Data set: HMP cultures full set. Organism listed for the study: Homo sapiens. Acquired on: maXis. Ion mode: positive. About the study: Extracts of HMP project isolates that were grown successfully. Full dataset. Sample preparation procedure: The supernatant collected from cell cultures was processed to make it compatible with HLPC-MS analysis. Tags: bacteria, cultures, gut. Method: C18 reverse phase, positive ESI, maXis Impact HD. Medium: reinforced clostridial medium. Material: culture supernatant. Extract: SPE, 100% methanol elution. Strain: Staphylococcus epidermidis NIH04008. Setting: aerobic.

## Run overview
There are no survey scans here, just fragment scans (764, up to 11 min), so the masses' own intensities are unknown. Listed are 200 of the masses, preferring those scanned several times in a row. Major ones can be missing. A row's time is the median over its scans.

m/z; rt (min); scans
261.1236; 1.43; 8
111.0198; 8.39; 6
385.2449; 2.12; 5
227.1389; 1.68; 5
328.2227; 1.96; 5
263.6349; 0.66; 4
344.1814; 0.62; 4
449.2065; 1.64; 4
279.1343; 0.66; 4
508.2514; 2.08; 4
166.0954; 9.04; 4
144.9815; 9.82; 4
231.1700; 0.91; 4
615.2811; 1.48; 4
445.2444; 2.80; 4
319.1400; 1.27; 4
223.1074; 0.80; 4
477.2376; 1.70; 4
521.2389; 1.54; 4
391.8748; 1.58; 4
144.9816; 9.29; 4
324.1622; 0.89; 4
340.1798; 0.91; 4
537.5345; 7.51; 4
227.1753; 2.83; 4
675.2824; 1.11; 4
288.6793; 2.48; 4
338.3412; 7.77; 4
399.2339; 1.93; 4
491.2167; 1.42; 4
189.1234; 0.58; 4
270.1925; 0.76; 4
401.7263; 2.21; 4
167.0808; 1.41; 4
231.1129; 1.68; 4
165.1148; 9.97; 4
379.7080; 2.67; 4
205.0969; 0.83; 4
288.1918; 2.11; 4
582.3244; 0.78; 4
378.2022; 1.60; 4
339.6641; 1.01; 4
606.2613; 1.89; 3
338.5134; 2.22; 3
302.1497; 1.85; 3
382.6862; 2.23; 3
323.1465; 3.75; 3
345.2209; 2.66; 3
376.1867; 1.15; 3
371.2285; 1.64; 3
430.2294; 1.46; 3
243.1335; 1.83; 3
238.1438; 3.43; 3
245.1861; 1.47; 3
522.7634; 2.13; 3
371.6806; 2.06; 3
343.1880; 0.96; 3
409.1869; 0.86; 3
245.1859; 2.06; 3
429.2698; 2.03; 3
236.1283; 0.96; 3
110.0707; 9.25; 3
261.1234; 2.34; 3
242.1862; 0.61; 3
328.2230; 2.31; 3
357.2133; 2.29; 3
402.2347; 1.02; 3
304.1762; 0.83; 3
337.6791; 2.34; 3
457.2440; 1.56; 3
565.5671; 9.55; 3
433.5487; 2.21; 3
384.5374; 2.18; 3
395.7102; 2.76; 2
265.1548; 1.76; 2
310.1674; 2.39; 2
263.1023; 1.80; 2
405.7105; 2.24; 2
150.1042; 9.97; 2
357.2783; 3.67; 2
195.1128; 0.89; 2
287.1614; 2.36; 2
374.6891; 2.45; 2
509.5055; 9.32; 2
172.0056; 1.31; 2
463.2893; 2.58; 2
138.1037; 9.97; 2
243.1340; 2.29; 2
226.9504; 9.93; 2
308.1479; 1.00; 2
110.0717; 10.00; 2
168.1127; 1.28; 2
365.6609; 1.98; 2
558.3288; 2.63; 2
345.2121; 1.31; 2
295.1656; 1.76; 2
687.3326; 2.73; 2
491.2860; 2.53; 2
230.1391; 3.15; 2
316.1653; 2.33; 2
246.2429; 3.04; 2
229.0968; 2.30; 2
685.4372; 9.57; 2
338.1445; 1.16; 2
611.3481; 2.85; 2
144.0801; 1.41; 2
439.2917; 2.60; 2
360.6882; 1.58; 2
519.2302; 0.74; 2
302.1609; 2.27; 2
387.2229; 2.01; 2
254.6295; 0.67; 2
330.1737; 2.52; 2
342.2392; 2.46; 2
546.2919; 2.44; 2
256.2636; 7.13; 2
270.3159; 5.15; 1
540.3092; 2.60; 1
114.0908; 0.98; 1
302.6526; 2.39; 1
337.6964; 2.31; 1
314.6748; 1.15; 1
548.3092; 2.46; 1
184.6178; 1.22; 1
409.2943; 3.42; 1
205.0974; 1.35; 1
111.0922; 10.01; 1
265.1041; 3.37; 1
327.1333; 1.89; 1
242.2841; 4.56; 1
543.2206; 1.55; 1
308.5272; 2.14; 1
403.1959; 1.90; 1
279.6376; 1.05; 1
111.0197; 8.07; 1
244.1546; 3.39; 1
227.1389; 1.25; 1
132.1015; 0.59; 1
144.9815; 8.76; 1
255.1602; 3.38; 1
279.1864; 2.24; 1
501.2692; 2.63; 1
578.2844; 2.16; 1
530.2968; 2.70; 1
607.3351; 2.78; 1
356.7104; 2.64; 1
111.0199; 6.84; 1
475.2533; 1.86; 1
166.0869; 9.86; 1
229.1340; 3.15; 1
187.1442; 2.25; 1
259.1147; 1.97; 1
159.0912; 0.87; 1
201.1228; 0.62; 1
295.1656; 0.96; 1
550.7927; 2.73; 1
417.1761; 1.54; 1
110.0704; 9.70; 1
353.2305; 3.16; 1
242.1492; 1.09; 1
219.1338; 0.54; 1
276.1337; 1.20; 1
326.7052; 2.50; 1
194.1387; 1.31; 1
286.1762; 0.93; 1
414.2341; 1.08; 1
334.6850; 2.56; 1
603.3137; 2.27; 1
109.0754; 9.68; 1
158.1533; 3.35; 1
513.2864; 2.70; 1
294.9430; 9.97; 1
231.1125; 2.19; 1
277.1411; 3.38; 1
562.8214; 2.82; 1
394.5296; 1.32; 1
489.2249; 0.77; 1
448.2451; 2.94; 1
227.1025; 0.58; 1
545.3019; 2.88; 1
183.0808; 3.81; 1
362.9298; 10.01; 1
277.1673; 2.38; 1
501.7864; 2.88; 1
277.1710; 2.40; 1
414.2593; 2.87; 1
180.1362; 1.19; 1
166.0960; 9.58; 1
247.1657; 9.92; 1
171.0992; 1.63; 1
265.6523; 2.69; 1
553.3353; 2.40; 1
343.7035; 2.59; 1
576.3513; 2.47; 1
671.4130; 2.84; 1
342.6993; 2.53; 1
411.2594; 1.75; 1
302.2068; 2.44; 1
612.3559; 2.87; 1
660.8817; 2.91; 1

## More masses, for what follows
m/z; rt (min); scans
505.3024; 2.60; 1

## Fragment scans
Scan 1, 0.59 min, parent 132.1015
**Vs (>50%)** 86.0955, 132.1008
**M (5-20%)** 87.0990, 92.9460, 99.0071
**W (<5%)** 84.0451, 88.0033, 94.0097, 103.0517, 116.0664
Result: [M+H]+ of C6H13NO2; a weak lead is Leucine, CC(C)CC(N)C(=O)O or something close to it. Class: Carboxylic acids and derivatives. This scan alone may not settle the call.
Fragment ions: 132.1008 = precursor | 86.0955 = C5H12N+ (loss of CH2O2)

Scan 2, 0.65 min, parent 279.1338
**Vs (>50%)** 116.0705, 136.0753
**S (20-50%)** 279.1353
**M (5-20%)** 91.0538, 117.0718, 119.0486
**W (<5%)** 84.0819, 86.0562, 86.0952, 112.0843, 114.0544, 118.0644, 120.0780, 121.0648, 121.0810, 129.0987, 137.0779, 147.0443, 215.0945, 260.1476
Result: Level 3: C14H18N2O4 | [M+H]+ | tyrosyl-proline or isomer | NC(Cc1ccc(O)cc1)C(=O)N1CCCC1C(=O)O.
Fragment ions: 279.1353 = precursor | 147.0443 = C9H7O2+ (loss of C5H12N2O2) | 136.0753 = C8H10NO+ (loss of C6H9NO3) | 121.0648 = C8H9O+ (loss of C6H10N2O3) | 119.0486 = C8H7O+ (loss of C6H12N2O3) | 116.0705 = C5H10NO2+ (loss of C9H9NO2) | 114.0544 = C5H8NO2+ (loss of C9H11NO2) | 91.0538 = C7H7+ (loss of C7H12N2O4) | 86.0952 = C5H12N+ (loss of C9H7NO4)

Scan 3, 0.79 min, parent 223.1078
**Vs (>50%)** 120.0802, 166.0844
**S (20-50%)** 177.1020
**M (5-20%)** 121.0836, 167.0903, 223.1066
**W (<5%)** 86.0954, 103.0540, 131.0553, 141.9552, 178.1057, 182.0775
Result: C11H14N2O3, seen as [M+H]+. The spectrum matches Glycyl-L-phenylalanine, NCC(=O)NC(Cc1ccccc1)C(=O)O (MSI level 2).
Fragment ions: 223.1066 = precursor | 177.1020 = C10H13N2O+ (loss of CH2O2) | 166.0844 = C9H12NO2+ (*NC(Cc1ccccc1)C(=O)O) | 103.0540 = C8H7+ (loss of C3H8N2O3)

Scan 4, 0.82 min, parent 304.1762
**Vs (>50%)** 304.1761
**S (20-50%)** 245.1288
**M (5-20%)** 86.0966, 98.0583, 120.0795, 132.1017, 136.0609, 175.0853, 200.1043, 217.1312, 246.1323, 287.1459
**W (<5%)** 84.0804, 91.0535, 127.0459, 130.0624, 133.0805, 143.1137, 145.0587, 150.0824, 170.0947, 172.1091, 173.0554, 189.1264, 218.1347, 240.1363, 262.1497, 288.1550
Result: [M+H]+ of C15H21N5O2; probably N=C(N)NCCCC1NC(=O)C(Cc2ccccc2)NC1=O or a near isomer. Class: Carboxylic acids and derivatives.
Fragment ions: 304.1761 = precursor | 245.1288 = C14H17N2O2+ (loss of CH5N3) | 200.1043 = C11H12N4+• | 175.0853 = C10H11N2O+ (loss of C5H11N3O) | 170.0947 = C12H12N+ (loss of C3H10N4O2) | 136.0609 = C5H6N5+ (loss of C10H16O2) | 132.1017 = C6H14NO2+ (loss of C9H8N4) | 91.0535 = C7H7+ | 86.0966 = C5H12N+ | 84.0804 = C5H10N+

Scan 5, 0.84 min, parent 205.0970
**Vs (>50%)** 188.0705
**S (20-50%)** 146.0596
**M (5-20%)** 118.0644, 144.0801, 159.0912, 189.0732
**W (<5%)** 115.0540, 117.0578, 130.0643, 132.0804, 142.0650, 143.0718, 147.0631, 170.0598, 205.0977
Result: Putatively Tryptophan (C11H12N2O2, [M+H]+): NC(Cc1c[nH]c2ccccc12)C(=O)O Alternative with the same formula: O=C(O)CNCc1c[nH]c2ccccc12.
Fragment ions: 205.0977 = precursor | 188.0705 = C11H10NO2+ (loss of NH3) | 170.0598 = C11H8NO+ (loss of H2O + NH3) | 159.0912 = C10H11N2+ (loss of CH2O2) | 146.0596 = C9H8NO+ (loss of C2H5NO) | 144.0801 = C10H10N+ (loss of CH3NO2) | 142.0650 = C10H8N+ (loss of CH5NO2) | 132.0804 = C9H10N+ (loss of C2H3NO2) | 130.0643 = C9H8N+ (loss of C2H5NO2) | 118.0644 = C8H8N+ (loss of C3H5NO2) | 115.0540 = C9H7+ (loss of C2H6N2O2)

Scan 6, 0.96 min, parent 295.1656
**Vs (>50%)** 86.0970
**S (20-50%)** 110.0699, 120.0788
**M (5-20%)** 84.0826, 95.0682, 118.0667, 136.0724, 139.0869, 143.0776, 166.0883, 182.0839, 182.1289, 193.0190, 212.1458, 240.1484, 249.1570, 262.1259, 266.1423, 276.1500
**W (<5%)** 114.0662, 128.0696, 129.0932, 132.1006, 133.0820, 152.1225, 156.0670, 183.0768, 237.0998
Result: [M+H]+ of C15H22N2O4; a weak lead is H-Leu-Tyr-OH, CC(C)CC(N)C(=O)NC(Cc1ccc(O)cc1)C(=O)O or something close to it. Class: Carboxylic acids and derivatives.
Fragment ions: 249.1570 = C14H21N2O2+ (loss of CH2O2) | 183.0768 = C8H11N2O3+ (loss of C7H12O) | 182.0839 = C12H10N2+• | 139.0869 = C7H11N2O+ (loss of C8H12O3) | 132.1006 = C6H14NO2+ (loss of C9H9NO2) | 128.0696 = C6H10NO2+ (loss of C9H13NO2) | 86.0970 = C5H12N+
Possible structures for C15H22N2O4 [M+H]+ (probability): H-Leu-Tyr-OH, CC(C)CC(N)C(=O)NC(Cc1ccc(O)cc1)C(=O)O: 21% | Ile-Tyr, CCC(C)C(N)C(=O)NC(Cc1ccc(O)cc1)C(=O)O: 4% | not listed: 75%

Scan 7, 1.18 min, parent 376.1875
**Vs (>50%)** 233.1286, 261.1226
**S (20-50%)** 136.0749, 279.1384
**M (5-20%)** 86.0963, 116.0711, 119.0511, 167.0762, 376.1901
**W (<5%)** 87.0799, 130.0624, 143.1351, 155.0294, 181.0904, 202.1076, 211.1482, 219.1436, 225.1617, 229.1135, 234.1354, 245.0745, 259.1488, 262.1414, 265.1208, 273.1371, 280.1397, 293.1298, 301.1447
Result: [M+H]+ of C19H25N3O5; probably Pro-Tyr-Pro, O=C(NC(Cc1ccc(O)cc1)C(=O)N1CCCC1C(=O)O)C1CCCN1 or a near isomer.
Fragment ions: 262.1414 = C15H20NO3+ (loss of C4H6N2O2) | 261.1226 = C14H17N2O3+ (loss of C5H9NO2) | 233.1286 = C13H17N2O2+ (loss of C6H9NO3) | 211.1482 = C16H19+ (loss of C3H7N3O5) | 202.1076 = C9H16NO4+ (loss of C10H10N2O) | 136.0749 = C8H10NO+ | 116.0711 = C5H10NO2+ | 87.0799 = C5H11O+ | 86.0963 = C5H12N+

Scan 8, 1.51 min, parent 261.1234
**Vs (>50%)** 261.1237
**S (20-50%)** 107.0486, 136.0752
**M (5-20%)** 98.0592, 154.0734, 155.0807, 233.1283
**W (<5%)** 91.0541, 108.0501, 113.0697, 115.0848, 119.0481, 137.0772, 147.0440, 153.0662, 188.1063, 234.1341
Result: [M+H]+ of C14H16N2O3. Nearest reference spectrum cyclo(tyrosyl-prolyl), O=C1C(Cc2ccc(O)cc2)N=C(O)C2CCCN12; the fit is partial, so an isomer is as likely. Compound class: Organic acids and derivatives / Carboxylic acids and derivatives.
Fragment ions: 261.1237 = precursor | 233.1283 = C13H17N2O2+ (loss of CO) | 188.1063 = C12H14NO+ (loss of C2H3NO2) | 155.0807 = C7H11N2O2+ (loss of C7H6O) | 154.0734 = C7H10N2O2+• | 153.0662 = C7H9N2O2+ (loss of C7H8O) | 147.0440 = C9H7O2+ (loss of C5H10N2O) | 136.0752 = C8H10NO+ (loss of C6H7NO2) | 119.0481 = C8H7O+ (loss of C6H10N2O2) | 113.0697 = C5H9N2O+ (loss of C9H8O2) | 107.0486 = C7H7O+ (loss of C7H10N2O2) | 98.0592 = C5H8NO+ (loss of C9H9NO2) | 91.0541 = C7H7+ (loss of C7H10N2O3)

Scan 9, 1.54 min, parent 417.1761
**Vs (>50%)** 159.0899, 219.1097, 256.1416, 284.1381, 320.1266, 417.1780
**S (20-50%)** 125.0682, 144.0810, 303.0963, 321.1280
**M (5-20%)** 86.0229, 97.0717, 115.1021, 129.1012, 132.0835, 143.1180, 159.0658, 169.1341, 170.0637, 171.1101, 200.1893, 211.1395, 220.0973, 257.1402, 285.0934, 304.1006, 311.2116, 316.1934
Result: [M+H]+ of C20H24N4O6; a weak lead is O=C(O)CC(NC(=O)C(Cc1c[nH]c2ccccc12)NC(=O)C1CCCN1)C(=O)O or something close to it.
Fragment ions: 417.1780 = precursor | 320.1266 = C18H16N4O2+• | 303.0963 = C15H15N2O5+ (loss of C5H10N2O) | 284.1381 = C16H18N3O2+ (loss of C4H7NO4) | 256.1416 = C15H18N3O+ (loss of C5H7NO5) | 220.0973 = C12H14NO3+ (loss of C8H11N3O3) | 169.1341 = C9H17N2O+ | 159.0899 = C10H11N2+ | 159.0658 = C8H7N4+ | 144.0810 = C10H10N+ | 143.1180 = C7H15N2O+ | 129.1012 = C6H13N2O+ | 86.0229 = C3H4NO2+

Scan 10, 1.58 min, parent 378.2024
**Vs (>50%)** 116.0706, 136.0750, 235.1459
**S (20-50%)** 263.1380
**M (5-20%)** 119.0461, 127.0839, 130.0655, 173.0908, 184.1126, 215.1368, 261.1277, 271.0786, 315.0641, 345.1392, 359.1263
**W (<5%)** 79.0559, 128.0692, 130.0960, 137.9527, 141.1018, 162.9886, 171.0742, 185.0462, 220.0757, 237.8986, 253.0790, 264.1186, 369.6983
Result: [M+H]+ of C19H27N3O5; probably Tyr-Val-Pro, CC(C)C(NC(=O)C(N)Cc1ccc(O)cc1)C(=O)N1CCCC1C(=O)O or a near isomer.
Fragment ions: 263.1380 = C14H19N2O3+ (loss of C5H9NO2) | 253.0790 = C11H13N2O5+ (loss of C8H15N) | 235.1459 = C18H19+ | 215.1368 = C10H19N2O3+ (loss of C9H9NO2) | 184.1126 = C13H14N+ (loss of C6H14N2O5) | 173.0908 = C7H13N2O3+ | 141.1018 = C7H13N2O+ | 136.0750 = C8H10NO+ | 130.0960 = C5H12N3O+ | 130.0655 = C9H8N+ | 128.0692 = C6H10NO2+ | 119.0461 = C6H5N3+• | 116.0706 = C5H10NO2+

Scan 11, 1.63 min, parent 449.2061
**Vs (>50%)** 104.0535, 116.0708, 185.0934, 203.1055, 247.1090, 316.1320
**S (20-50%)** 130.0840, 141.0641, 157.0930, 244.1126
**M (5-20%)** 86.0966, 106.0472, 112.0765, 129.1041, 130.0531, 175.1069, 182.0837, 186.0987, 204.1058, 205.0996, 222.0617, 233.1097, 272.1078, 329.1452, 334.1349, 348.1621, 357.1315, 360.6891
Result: [M+H]+ of C18H32N4O7S; probably CSCCC(NC(=O)C(NC(=O)C(N)C(C)O)C(C)O)C(=O)N1CCCC1C(=O)O or a near isomer.
Fragment ions: 316.1320 = C13H22N3O4S+ (loss of C5H11NO3) | 272.1078 = C16H18NOS+ | 247.1090 = C10H19N2O3S+ | 233.1097 = C13H17N2S+ | 203.1055 = C13H15O2+ | 185.0934 = C11H11N3+• | 182.0837 = C6H16NO3S+ | 175.1069 = C7H15N2O3+ | 141.0641 = C6H9N2O2+ | 116.0708 = C5H10NO2+ | 104.0535 = C4H10NS+ | 86.0966 = C5H12N+

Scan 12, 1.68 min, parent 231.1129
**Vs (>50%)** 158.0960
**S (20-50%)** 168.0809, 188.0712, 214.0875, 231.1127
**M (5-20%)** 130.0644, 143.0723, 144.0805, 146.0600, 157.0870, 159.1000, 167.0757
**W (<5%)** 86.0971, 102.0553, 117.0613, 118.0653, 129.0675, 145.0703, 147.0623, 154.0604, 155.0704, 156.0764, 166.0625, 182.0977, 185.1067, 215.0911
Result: C13H14N2O2, seen as [M+H]+. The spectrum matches Tetrahydroharman-3-carboxylic acid, CC1NC(C(=O)O)Cc2c1[nH]c1ccccc21 (MSI level 2). Regioisomers cannot be ruled out by MS2. (Harmala alkaloids).
Fragment ions: 231.1127 = precursor | 188.0712 = C11H10NO2+ (loss of C2H5N) | 168.0809 = C12H10N+ (loss of CH5NO2) | 158.0960 = C11H12N+ (loss of C2H3NO2) | 146.0600 = C9H8NO+ (loss of C4H7NO) | 144.0805 = C10H10N+ (loss of C3H5NO2) | 143.0723 = C10H9N+• | 130.0644 = C9H8N+ indolylmethyl (quinolinium) | 102.0553 = C4H8NO2+ (loss of C9H7N)

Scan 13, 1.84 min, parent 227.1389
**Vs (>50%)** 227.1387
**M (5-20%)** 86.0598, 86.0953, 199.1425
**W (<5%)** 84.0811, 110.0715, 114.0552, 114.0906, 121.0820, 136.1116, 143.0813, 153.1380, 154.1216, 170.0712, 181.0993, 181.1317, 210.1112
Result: [M+H]+, C11H18N2O3, CC(C)CC1NC(=O)C2CC(O)CN2C1=O, cyclo(L-Leu-L-4-Hyp) [level 2] Stereochemistry is not determined. Compound class: Organic acids and derivatives > Carboxylic acids and derivatives.
Fragment ions: 227.1387 = precursor | 199.1425 = C10H19N2O2+ (loss of CO) | 181.1317 = C10H17N2O+ (loss of CH2O2) | 153.1380 = C9H17N2+ (loss of C2H2O3) | 143.0813 = C6H11N2O2+ (loss of C5H8O) | 136.1116 = C9H14N+ (loss of C2H5NO3) | 114.0906 = C6H12NO+ (loss of C5H7NO2) | 114.0552 = C5H8NO2+ (loss of C6H11NO) | 86.0953 = C5H12N+ (loss of C6H7NO3) | 86.0598 = C4H8NO+ (loss of C7H11NO2)

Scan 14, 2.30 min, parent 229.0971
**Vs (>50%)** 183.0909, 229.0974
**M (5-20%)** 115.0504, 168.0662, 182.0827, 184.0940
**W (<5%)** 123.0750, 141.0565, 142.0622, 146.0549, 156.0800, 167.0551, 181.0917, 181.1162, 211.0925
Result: [M+H]+ of C13H12N2O2; best candidate, uncertain: CC1=NC(C(=O)O)Cc2c1[nH]c1ccccc21.
Fragment ions: 229.0974 = precursor | 183.0909 = C12H11N2+ (loss of CH2O2) | 115.0504 = C4H7N2O2+ (loss of C9H6)
Possible structures for C13H12N2O2 [M+H]+ (probability): CC1=NC(C(=O)O)Cc2c1[nH]c1ccccc21: 60% | not listed: 40%

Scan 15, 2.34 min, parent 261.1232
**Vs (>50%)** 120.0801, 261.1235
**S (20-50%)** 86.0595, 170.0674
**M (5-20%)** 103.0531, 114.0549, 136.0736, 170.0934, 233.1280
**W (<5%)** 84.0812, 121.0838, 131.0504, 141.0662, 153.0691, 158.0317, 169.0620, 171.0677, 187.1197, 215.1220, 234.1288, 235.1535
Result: Formula C14H16N2O3, ion [M+H]+. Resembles cyclo(Phe-4-Hyp) (OC1CC2C(=O)NC(Cc3ccccc3)C(=O)N2C1) but not peak for peak; possibly an isomer. (Carboxylic acids and derivatives).
Fragment ions: 261.1235 = precursor | 233.1280 = C13H17N2O2+ (loss of CO) | 170.0674 = C7H10N2O3+• | 114.0549 = C5H8NO2+ (loss of C9H9NO) | 103.0531 = C8H7+ (loss of C6H10N2O3)

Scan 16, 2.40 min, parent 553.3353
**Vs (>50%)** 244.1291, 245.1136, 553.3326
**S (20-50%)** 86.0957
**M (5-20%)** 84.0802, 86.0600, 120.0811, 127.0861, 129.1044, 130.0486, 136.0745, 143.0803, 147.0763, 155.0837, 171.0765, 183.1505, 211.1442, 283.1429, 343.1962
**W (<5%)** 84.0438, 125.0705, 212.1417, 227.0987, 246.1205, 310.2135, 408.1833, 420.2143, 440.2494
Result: [M+H]+ of C26H44N6O7; a weak lead is CC(C)CC(N)C(=O)N1CCCC1C(=O)NC(C(=O)N1CCCC1C(=O)NC(CCC(N)=O)C(=O)O)C(C)C or something close to it.
Fragment ions: 553.3326 = precursor | 408.1833 = C18H26N5O6+ (loss of C8H19NO) | 343.1962 = C15H27N4O5+ | 283.1429 = C17H19N2O2+ | 244.1291 = C10H18N3O4+ | 227.0987 = C5H15N4O6+ | 211.1442 = C11H19N2O2+ | 171.0765 = C7H11N2O3+ | 155.0837 = C12H11+ | 147.0763 = C5H11N2O3+ | 143.0803 = C6H11N2O2+ | 136.0745 = C8H10NO+ | 130.0486 = C5H8NO3+ | 127.0861 = C6H11N2O+ | 86.0957 = C5H12N+ | 86.0600 = C4H8NO+ | 84.0802 = C5H10N+

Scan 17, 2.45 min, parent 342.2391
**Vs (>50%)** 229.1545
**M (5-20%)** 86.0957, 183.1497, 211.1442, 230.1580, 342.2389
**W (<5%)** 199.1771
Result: [M+H]+ of diprotin A (C17H31N3O4); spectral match. CCC(C)C(N)C(=O)N1CCCC1C(=O)NC(C(=O)O)C(C)CC A positional isomer or stereoisomer could give the same spectrum. Compound class: Organic acids and derivatives / Carboxylic acids and derivatives.
Fragment ions: 342.2389 = precursor | 229.1545 = C11H21N2O3+ (loss of C6H11NO) | 211.1442 = C11H19N2O2+ (loss of C6H13NO2) | 183.1497 = C10H19N2O+ (loss of C7H13NO3) | 86.0957 = C5H12N+

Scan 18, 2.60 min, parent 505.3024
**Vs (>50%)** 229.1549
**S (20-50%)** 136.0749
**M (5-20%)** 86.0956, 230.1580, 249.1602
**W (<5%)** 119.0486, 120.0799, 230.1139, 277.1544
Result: [M+H]+ of C26H40N4O6; a weak lead is CCC(C)C(NC(=O)C1CCCN1C(=O)C(NC(=O)C(N)Cc1ccc(O)cc1)C(C)CC)C(=O)O or something close to it. Class: Polypeptides.
Fragment ions: 249.1602 = C14H21N2O2+ | 229.1549 = C11H21N2O3+ | 136.0749 = C8H10NO+ | 86.0956 = C5H12N+
Possible structures for C26H40N4O6 [M+H]+ (probability): CCC(C)C(NC(=O)C1CCCN1C(=O)C(NC(=O)C(N)Cc1ccc(O)cc1)C(C)CC)C(=O)O: 38% | CCC(C)C(NC(=O)C1CCCN1C(=O)C(CC(C)C)NC(=O)C(N)Cc1ccc(O)cc1)C(=O)O (in silico): 3% | CCC(C)C(NC(=O)C(N)Cc1ccc(O)cc1)C(=O)N1CCCC1C(=O)NC(CC(C)C)C(=O)O (in silico): 3% | not listed: 56%

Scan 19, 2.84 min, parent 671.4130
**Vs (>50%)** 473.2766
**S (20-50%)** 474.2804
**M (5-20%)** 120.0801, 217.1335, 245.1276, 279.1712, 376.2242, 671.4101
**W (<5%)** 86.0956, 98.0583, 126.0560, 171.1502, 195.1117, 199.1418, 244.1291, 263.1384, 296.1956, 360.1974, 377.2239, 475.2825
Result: [M+H]+ of C35H54N6O7; a weak lead is CC(C)CC(NC(=O)C(Cc1ccccc1)NC(=O)C1CCCN1C(=O)C1CCCN1C(=O)C(NC(=O)C(N)C(C)C)C(C)C)C(=O)O or something close to it.
Fragment ions: 671.4101 = precursor | 473.2766 = C25H37N4O5+ (loss of C10H18N2O2) | 245.1276 = C14H17N2O2+ | 217.1335 = C13H17N2O+ | 195.1117 = C10H15N2O2+

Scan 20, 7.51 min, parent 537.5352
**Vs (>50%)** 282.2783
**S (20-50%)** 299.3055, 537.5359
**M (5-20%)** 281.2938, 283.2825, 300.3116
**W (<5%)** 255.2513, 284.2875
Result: [M+H]+ of C34H68N2O2; a weak lead is N-[2-(hexadecanoylamino)ethyl]hexadecanamide, CCCCCCCCCCCCCCCC(=O)NCCNC(=O)CCCCCCCCCCCCCCC or something close to it.
Fragment ions: 537.5359 = precursor | 299.3055 = C18H39N2O+ | 282.2783 = C18H36NO+ | 281.2938 = C18H37N2+

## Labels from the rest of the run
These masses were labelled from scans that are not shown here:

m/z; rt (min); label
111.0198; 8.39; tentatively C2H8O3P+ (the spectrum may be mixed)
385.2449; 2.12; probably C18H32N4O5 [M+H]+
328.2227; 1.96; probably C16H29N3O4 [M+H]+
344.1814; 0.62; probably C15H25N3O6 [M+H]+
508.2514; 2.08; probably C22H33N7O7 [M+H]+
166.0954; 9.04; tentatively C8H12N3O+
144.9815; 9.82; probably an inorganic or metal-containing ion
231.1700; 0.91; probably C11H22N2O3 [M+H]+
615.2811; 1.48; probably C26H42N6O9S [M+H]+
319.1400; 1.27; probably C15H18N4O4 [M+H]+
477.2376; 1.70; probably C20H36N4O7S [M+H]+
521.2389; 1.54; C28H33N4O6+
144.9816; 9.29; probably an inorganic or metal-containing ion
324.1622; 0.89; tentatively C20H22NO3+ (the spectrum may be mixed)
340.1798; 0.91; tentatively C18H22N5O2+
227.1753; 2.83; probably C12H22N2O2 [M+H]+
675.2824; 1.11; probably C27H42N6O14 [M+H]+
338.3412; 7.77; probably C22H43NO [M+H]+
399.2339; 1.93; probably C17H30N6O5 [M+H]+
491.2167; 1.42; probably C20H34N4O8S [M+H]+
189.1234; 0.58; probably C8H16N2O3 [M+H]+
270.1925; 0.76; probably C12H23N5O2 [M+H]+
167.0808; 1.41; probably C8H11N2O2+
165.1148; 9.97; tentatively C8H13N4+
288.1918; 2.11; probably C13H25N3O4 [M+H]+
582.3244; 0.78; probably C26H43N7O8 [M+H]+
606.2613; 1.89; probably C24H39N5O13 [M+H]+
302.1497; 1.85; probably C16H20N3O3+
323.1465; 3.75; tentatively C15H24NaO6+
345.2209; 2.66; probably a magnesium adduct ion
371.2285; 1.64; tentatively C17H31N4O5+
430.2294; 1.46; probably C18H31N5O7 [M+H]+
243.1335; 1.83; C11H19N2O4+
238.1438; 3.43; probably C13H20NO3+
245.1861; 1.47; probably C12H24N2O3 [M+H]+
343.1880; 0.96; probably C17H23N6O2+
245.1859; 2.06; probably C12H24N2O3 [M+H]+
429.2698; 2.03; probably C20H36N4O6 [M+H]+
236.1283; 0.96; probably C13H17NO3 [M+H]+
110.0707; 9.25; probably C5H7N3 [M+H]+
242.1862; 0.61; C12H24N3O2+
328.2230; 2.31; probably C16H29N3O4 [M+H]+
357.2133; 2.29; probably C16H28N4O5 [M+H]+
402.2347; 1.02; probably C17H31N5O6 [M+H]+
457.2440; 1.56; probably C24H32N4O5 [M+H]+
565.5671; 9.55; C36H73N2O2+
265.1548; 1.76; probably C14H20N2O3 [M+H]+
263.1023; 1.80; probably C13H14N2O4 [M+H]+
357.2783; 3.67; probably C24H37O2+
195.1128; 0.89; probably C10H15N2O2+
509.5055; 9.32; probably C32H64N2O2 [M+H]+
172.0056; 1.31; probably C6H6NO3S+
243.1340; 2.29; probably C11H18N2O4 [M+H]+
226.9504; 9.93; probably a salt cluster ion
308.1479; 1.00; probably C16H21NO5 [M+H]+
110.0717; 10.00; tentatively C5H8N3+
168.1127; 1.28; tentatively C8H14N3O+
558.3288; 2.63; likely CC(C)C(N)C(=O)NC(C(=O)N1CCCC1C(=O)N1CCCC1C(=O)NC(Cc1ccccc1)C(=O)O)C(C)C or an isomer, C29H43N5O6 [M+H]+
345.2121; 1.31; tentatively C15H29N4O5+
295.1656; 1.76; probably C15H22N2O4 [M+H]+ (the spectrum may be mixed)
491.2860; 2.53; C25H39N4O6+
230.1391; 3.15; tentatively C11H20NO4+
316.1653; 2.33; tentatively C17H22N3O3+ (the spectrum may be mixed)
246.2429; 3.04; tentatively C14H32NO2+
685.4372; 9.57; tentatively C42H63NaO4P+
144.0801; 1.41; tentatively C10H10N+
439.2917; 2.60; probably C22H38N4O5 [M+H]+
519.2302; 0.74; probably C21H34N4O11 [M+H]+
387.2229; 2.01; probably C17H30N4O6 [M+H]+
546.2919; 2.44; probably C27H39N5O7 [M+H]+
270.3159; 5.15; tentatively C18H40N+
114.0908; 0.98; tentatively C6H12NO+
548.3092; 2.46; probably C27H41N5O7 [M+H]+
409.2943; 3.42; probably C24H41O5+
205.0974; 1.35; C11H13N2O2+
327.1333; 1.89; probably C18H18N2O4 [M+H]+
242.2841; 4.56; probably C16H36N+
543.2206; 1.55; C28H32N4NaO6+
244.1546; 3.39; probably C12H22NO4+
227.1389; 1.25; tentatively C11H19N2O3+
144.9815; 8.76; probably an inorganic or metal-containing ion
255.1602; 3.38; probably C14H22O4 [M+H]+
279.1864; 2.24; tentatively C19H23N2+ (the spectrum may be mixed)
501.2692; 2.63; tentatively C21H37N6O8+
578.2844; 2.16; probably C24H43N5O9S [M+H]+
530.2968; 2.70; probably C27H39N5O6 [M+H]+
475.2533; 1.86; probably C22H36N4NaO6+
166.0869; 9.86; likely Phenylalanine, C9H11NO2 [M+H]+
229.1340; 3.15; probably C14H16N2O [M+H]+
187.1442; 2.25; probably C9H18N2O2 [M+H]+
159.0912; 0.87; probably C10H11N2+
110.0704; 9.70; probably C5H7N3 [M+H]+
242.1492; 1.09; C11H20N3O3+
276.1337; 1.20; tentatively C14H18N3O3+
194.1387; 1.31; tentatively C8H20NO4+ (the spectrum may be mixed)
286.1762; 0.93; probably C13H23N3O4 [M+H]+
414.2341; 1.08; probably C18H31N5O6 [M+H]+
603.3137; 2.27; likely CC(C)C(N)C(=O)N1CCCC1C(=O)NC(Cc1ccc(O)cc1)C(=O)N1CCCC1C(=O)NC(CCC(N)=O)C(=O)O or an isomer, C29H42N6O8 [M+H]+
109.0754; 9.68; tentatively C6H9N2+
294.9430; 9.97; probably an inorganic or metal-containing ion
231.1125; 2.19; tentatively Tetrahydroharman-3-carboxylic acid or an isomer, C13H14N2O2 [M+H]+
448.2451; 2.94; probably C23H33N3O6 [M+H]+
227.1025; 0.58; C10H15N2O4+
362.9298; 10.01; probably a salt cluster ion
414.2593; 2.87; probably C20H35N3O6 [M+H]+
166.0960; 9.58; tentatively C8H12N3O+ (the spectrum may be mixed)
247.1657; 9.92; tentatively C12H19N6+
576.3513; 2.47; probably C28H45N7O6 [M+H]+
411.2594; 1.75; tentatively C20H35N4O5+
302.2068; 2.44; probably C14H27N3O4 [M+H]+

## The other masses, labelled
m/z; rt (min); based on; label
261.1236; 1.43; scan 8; tentatively cyclo(tyrosyl-prolyl) or an isomer, C14H16N2O3 [M+H]+
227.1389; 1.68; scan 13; putatively cyclo(L-Leu-L-4-Hyp) or an isomer, C11H18N2O3 [M+H]+
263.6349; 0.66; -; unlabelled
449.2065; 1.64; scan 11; likely CSCCC(NC(=O)C(NC(=O)C(N)C(C)O)C(C)O)C(=O)N1CCCC1C(=O)O or an isomer, C18H32N4O7S [M+H]+
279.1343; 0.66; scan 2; tentatively tyrosyl-proline or an isomer, C14H18N2O4 [M+H]+
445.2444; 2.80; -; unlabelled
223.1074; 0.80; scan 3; putatively Glycyl-L-phenylalanine, C11H14N2O3 [M+H]+
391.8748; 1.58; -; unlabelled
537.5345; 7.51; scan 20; tentatively N-[2-(hexadecanoylamino)ethyl]hexadecanamide or an isomer, C34H68N2O2 [M+H]+, usually a lab contaminant
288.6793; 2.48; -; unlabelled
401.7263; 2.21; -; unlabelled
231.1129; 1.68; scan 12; putatively Tetrahydroharman-3-carboxylic acid, C13H14N2O2 [M+H]+
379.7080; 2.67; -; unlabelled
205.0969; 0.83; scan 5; putatively Tryptophan or an isomer, C11H12N2O2 [M+H]+
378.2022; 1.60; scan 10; likely Tyr-Val-Pro or an isomer, C19H27N3O5 [M+H]+
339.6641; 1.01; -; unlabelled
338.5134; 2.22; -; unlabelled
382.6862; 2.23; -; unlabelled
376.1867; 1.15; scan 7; likely Pro-Tyr-Pro or an isomer, C19H25N3O5 [M+H]+
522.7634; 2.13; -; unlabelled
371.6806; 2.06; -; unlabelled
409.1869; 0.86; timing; probably [2M+H]+ of the molecule that gives 205.0969 (putatively Tryptophan or an isomer)
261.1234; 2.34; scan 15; tentatively cyclo(Phe-4-Hyp) or an isomer, C14H16N2O3 [M+H]+
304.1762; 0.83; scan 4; likely N=C(N)NCCCC1NC(=O)C(Cc2ccccc2)NC1=O or an isomer, C15H21N5O2 [M+H]+
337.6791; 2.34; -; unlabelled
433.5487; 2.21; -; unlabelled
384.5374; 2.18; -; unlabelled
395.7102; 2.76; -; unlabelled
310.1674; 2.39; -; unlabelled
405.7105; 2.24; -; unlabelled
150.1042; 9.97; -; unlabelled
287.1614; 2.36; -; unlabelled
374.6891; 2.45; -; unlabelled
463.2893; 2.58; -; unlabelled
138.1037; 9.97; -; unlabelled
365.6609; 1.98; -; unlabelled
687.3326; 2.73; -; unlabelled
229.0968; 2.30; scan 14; tentatively CC1=NC(C(=O)O)Cc2c1[nH]c1ccccc21, C13H12N2O2 [M+H]+
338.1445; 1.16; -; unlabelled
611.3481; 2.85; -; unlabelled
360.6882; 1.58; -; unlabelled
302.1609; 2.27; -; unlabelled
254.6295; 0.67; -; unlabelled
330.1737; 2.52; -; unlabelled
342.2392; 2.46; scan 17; putatively diprotin A or an isomer, C17H31N3O4 [M+H]+
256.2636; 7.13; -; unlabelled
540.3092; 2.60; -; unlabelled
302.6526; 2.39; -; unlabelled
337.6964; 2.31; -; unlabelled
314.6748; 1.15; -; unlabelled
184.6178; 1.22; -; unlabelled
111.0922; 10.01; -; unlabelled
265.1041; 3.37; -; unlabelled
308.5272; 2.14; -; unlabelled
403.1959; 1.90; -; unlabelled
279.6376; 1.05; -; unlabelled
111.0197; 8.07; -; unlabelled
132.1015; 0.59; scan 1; tentatively Leucine or an isomer, C6H13NO2 [M+H]+
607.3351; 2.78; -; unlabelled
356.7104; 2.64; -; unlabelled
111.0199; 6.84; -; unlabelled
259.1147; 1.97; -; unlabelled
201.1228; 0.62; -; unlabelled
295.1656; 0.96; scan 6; tentatively H-Leu-Tyr-OH or an isomer, C15H22N2O4 [M+H]+
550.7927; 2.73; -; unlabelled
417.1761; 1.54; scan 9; tentatively O=C(O)CC(NC(=O)C(Cc1c[nH]c2ccccc12)NC(=O)C1CCCN1)C(=O)O or an isomer, C20H24N4O6 [M+H]+
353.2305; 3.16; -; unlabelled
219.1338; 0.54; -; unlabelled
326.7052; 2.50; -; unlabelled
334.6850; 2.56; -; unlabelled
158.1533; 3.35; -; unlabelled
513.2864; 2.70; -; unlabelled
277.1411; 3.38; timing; probably [M+Na]+ of the molecule that gives 255.1602 (C14H22O4)
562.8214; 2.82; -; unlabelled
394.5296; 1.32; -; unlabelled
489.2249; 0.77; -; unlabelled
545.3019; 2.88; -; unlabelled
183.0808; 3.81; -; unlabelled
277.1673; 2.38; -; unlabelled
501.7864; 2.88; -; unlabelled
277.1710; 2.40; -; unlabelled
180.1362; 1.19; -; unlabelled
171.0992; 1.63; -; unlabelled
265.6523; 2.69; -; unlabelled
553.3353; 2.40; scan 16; tentatively CC(C)CC(N)C(=O)N1CCCC1C(=O)NC(C(=O)N1CCCC1C(=O)NC(CCC(N)=O)C(=O)O)C(C)C or an isomer, C26H44N6O7 [M+H]+
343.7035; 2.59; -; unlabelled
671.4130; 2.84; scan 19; tentatively CC(C)CC(NC(=O)C(Cc1ccccc1)NC(=O)C1CCCN1C(=O)C1CCCN1C(=O)C(NC(=O)C(N)C(C)C)C(C)C)C(=O)O or an isomer, C35H54N6O7 [M+H]+
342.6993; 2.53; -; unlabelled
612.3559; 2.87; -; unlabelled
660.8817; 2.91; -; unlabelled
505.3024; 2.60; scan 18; tentatively CCC(C)C(NC(=O)C1CCCN1C(=O)C(NC(=O)C(N)Cc1ccc(O)cc1)C(C)CC)C(=O)O or an isomer, C26H40N4O6 [M+H]+

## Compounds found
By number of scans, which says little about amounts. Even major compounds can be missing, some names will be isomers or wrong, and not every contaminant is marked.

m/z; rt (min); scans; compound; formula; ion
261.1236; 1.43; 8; tentatively cyclo(tyrosyl-prolyl) or an isomer; C14H16N2O3; [M+H]+
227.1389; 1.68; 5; putatively cyclo(L-Leu-L-4-Hyp) or an isomer; C11H18N2O3; [M+H]+
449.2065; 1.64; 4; likely CSCCC(NC(=O)C(NC(=O)C(N)C(C)O)C(C)O)C(=O)N1CCCC1C(=O)O or an isomer; C18H32N4O7S; [M+H]+
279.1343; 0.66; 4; tentatively tyrosyl-proline or an isomer; C14H18N2O4; [M+H]+
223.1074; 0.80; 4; putatively Glycyl-L-phenylalanine; C11H14N2O3; [M+H]+
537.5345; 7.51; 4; tentatively N-[2-(hexadecanoylamino)ethyl]hexadecanamide or an isomer, usually a lab contaminant; C34H68N2O2; [M+H]+
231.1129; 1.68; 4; putatively Tetrahydroharman-3-carboxylic acid; C13H14N2O2; [M+H]+
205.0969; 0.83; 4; putatively Tryptophan or an isomer; C11H12N2O2; [M+H]+
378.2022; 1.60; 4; likely Tyr-Val-Pro or an isomer; C19H27N3O5; [M+H]+
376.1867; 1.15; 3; likely Pro-Tyr-Pro or an isomer; C19H25N3O5; [M+H]+
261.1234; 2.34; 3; tentatively cyclo(Phe-4-Hyp) or an isomer; C14H16N2O3; [M+H]+
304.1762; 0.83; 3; likely N=C(N)NCCCC1NC(=O)C(Cc2ccccc2)NC1=O or an isomer; C15H21N5O2; [M+H]+
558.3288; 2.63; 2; likely CC(C)C(N)C(=O)NC(C(=O)N1CCCC1C(=O)N1CCCC1C(=O)NC(Cc1ccccc1)C(=O)O)C(C)C or an isomer; C29H43N5O6; [M+H]+
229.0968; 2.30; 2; tentatively CC1=NC(C(=O)O)Cc2c1[nH]c1ccccc21; C13H12N2O2; [M+H]+
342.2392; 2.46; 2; putatively diprotin A or an isomer; C17H31N3O4; [M+H]+
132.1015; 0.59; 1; tentatively Leucine or an isomer; C6H13NO2; [M+H]+
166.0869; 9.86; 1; likely Phenylalanine; C9H11NO2; [M+H]+
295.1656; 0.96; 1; tentatively H-Leu-Tyr-OH or an isomer; C15H22N2O4; [M+H]+
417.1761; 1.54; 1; tentatively O=C(O)CC(NC(=O)C(Cc1c[nH]c2ccccc12)NC(=O)C1CCCN1)C(=O)O or an isomer; C20H24N4O6; [M+H]+
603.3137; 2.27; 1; likely CC(C)C(N)C(=O)N1CCCC1C(=O)NC(Cc1ccc(O)cc1)C(=O)N1CCCC1C(=O)NC(CCC(N)=O)C(=O)O or an isomer; C29H42N6O8; [M+H]+
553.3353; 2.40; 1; tentatively CC(C)CC(N)C(=O)N1CCCC1C(=O)NC(C(=O)N1CCCC1C(=O)NC(CCC(N)=O)C(=O)O)C(C)C or an isomer; C26H44N6O7; [M+H]+
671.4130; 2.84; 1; tentatively CC(C)CC(NC(=O)C(Cc1ccccc1)NC(=O)C1CCCN1C(=O)C1CCCN1C(=O)C(NC(=O)C(N)C(C)C)C(C)C)C(=O)O or an isomer; C35H54N6O7; [M+H]+
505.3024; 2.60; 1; tentatively CCC(C)C(NC(=O)C1CCCN1C(=O)C(NC(=O)C(N)Cc1ccc(O)cc1)C(C)CC)C(=O)O or an isomer; C26H40N4O6; [M+H]+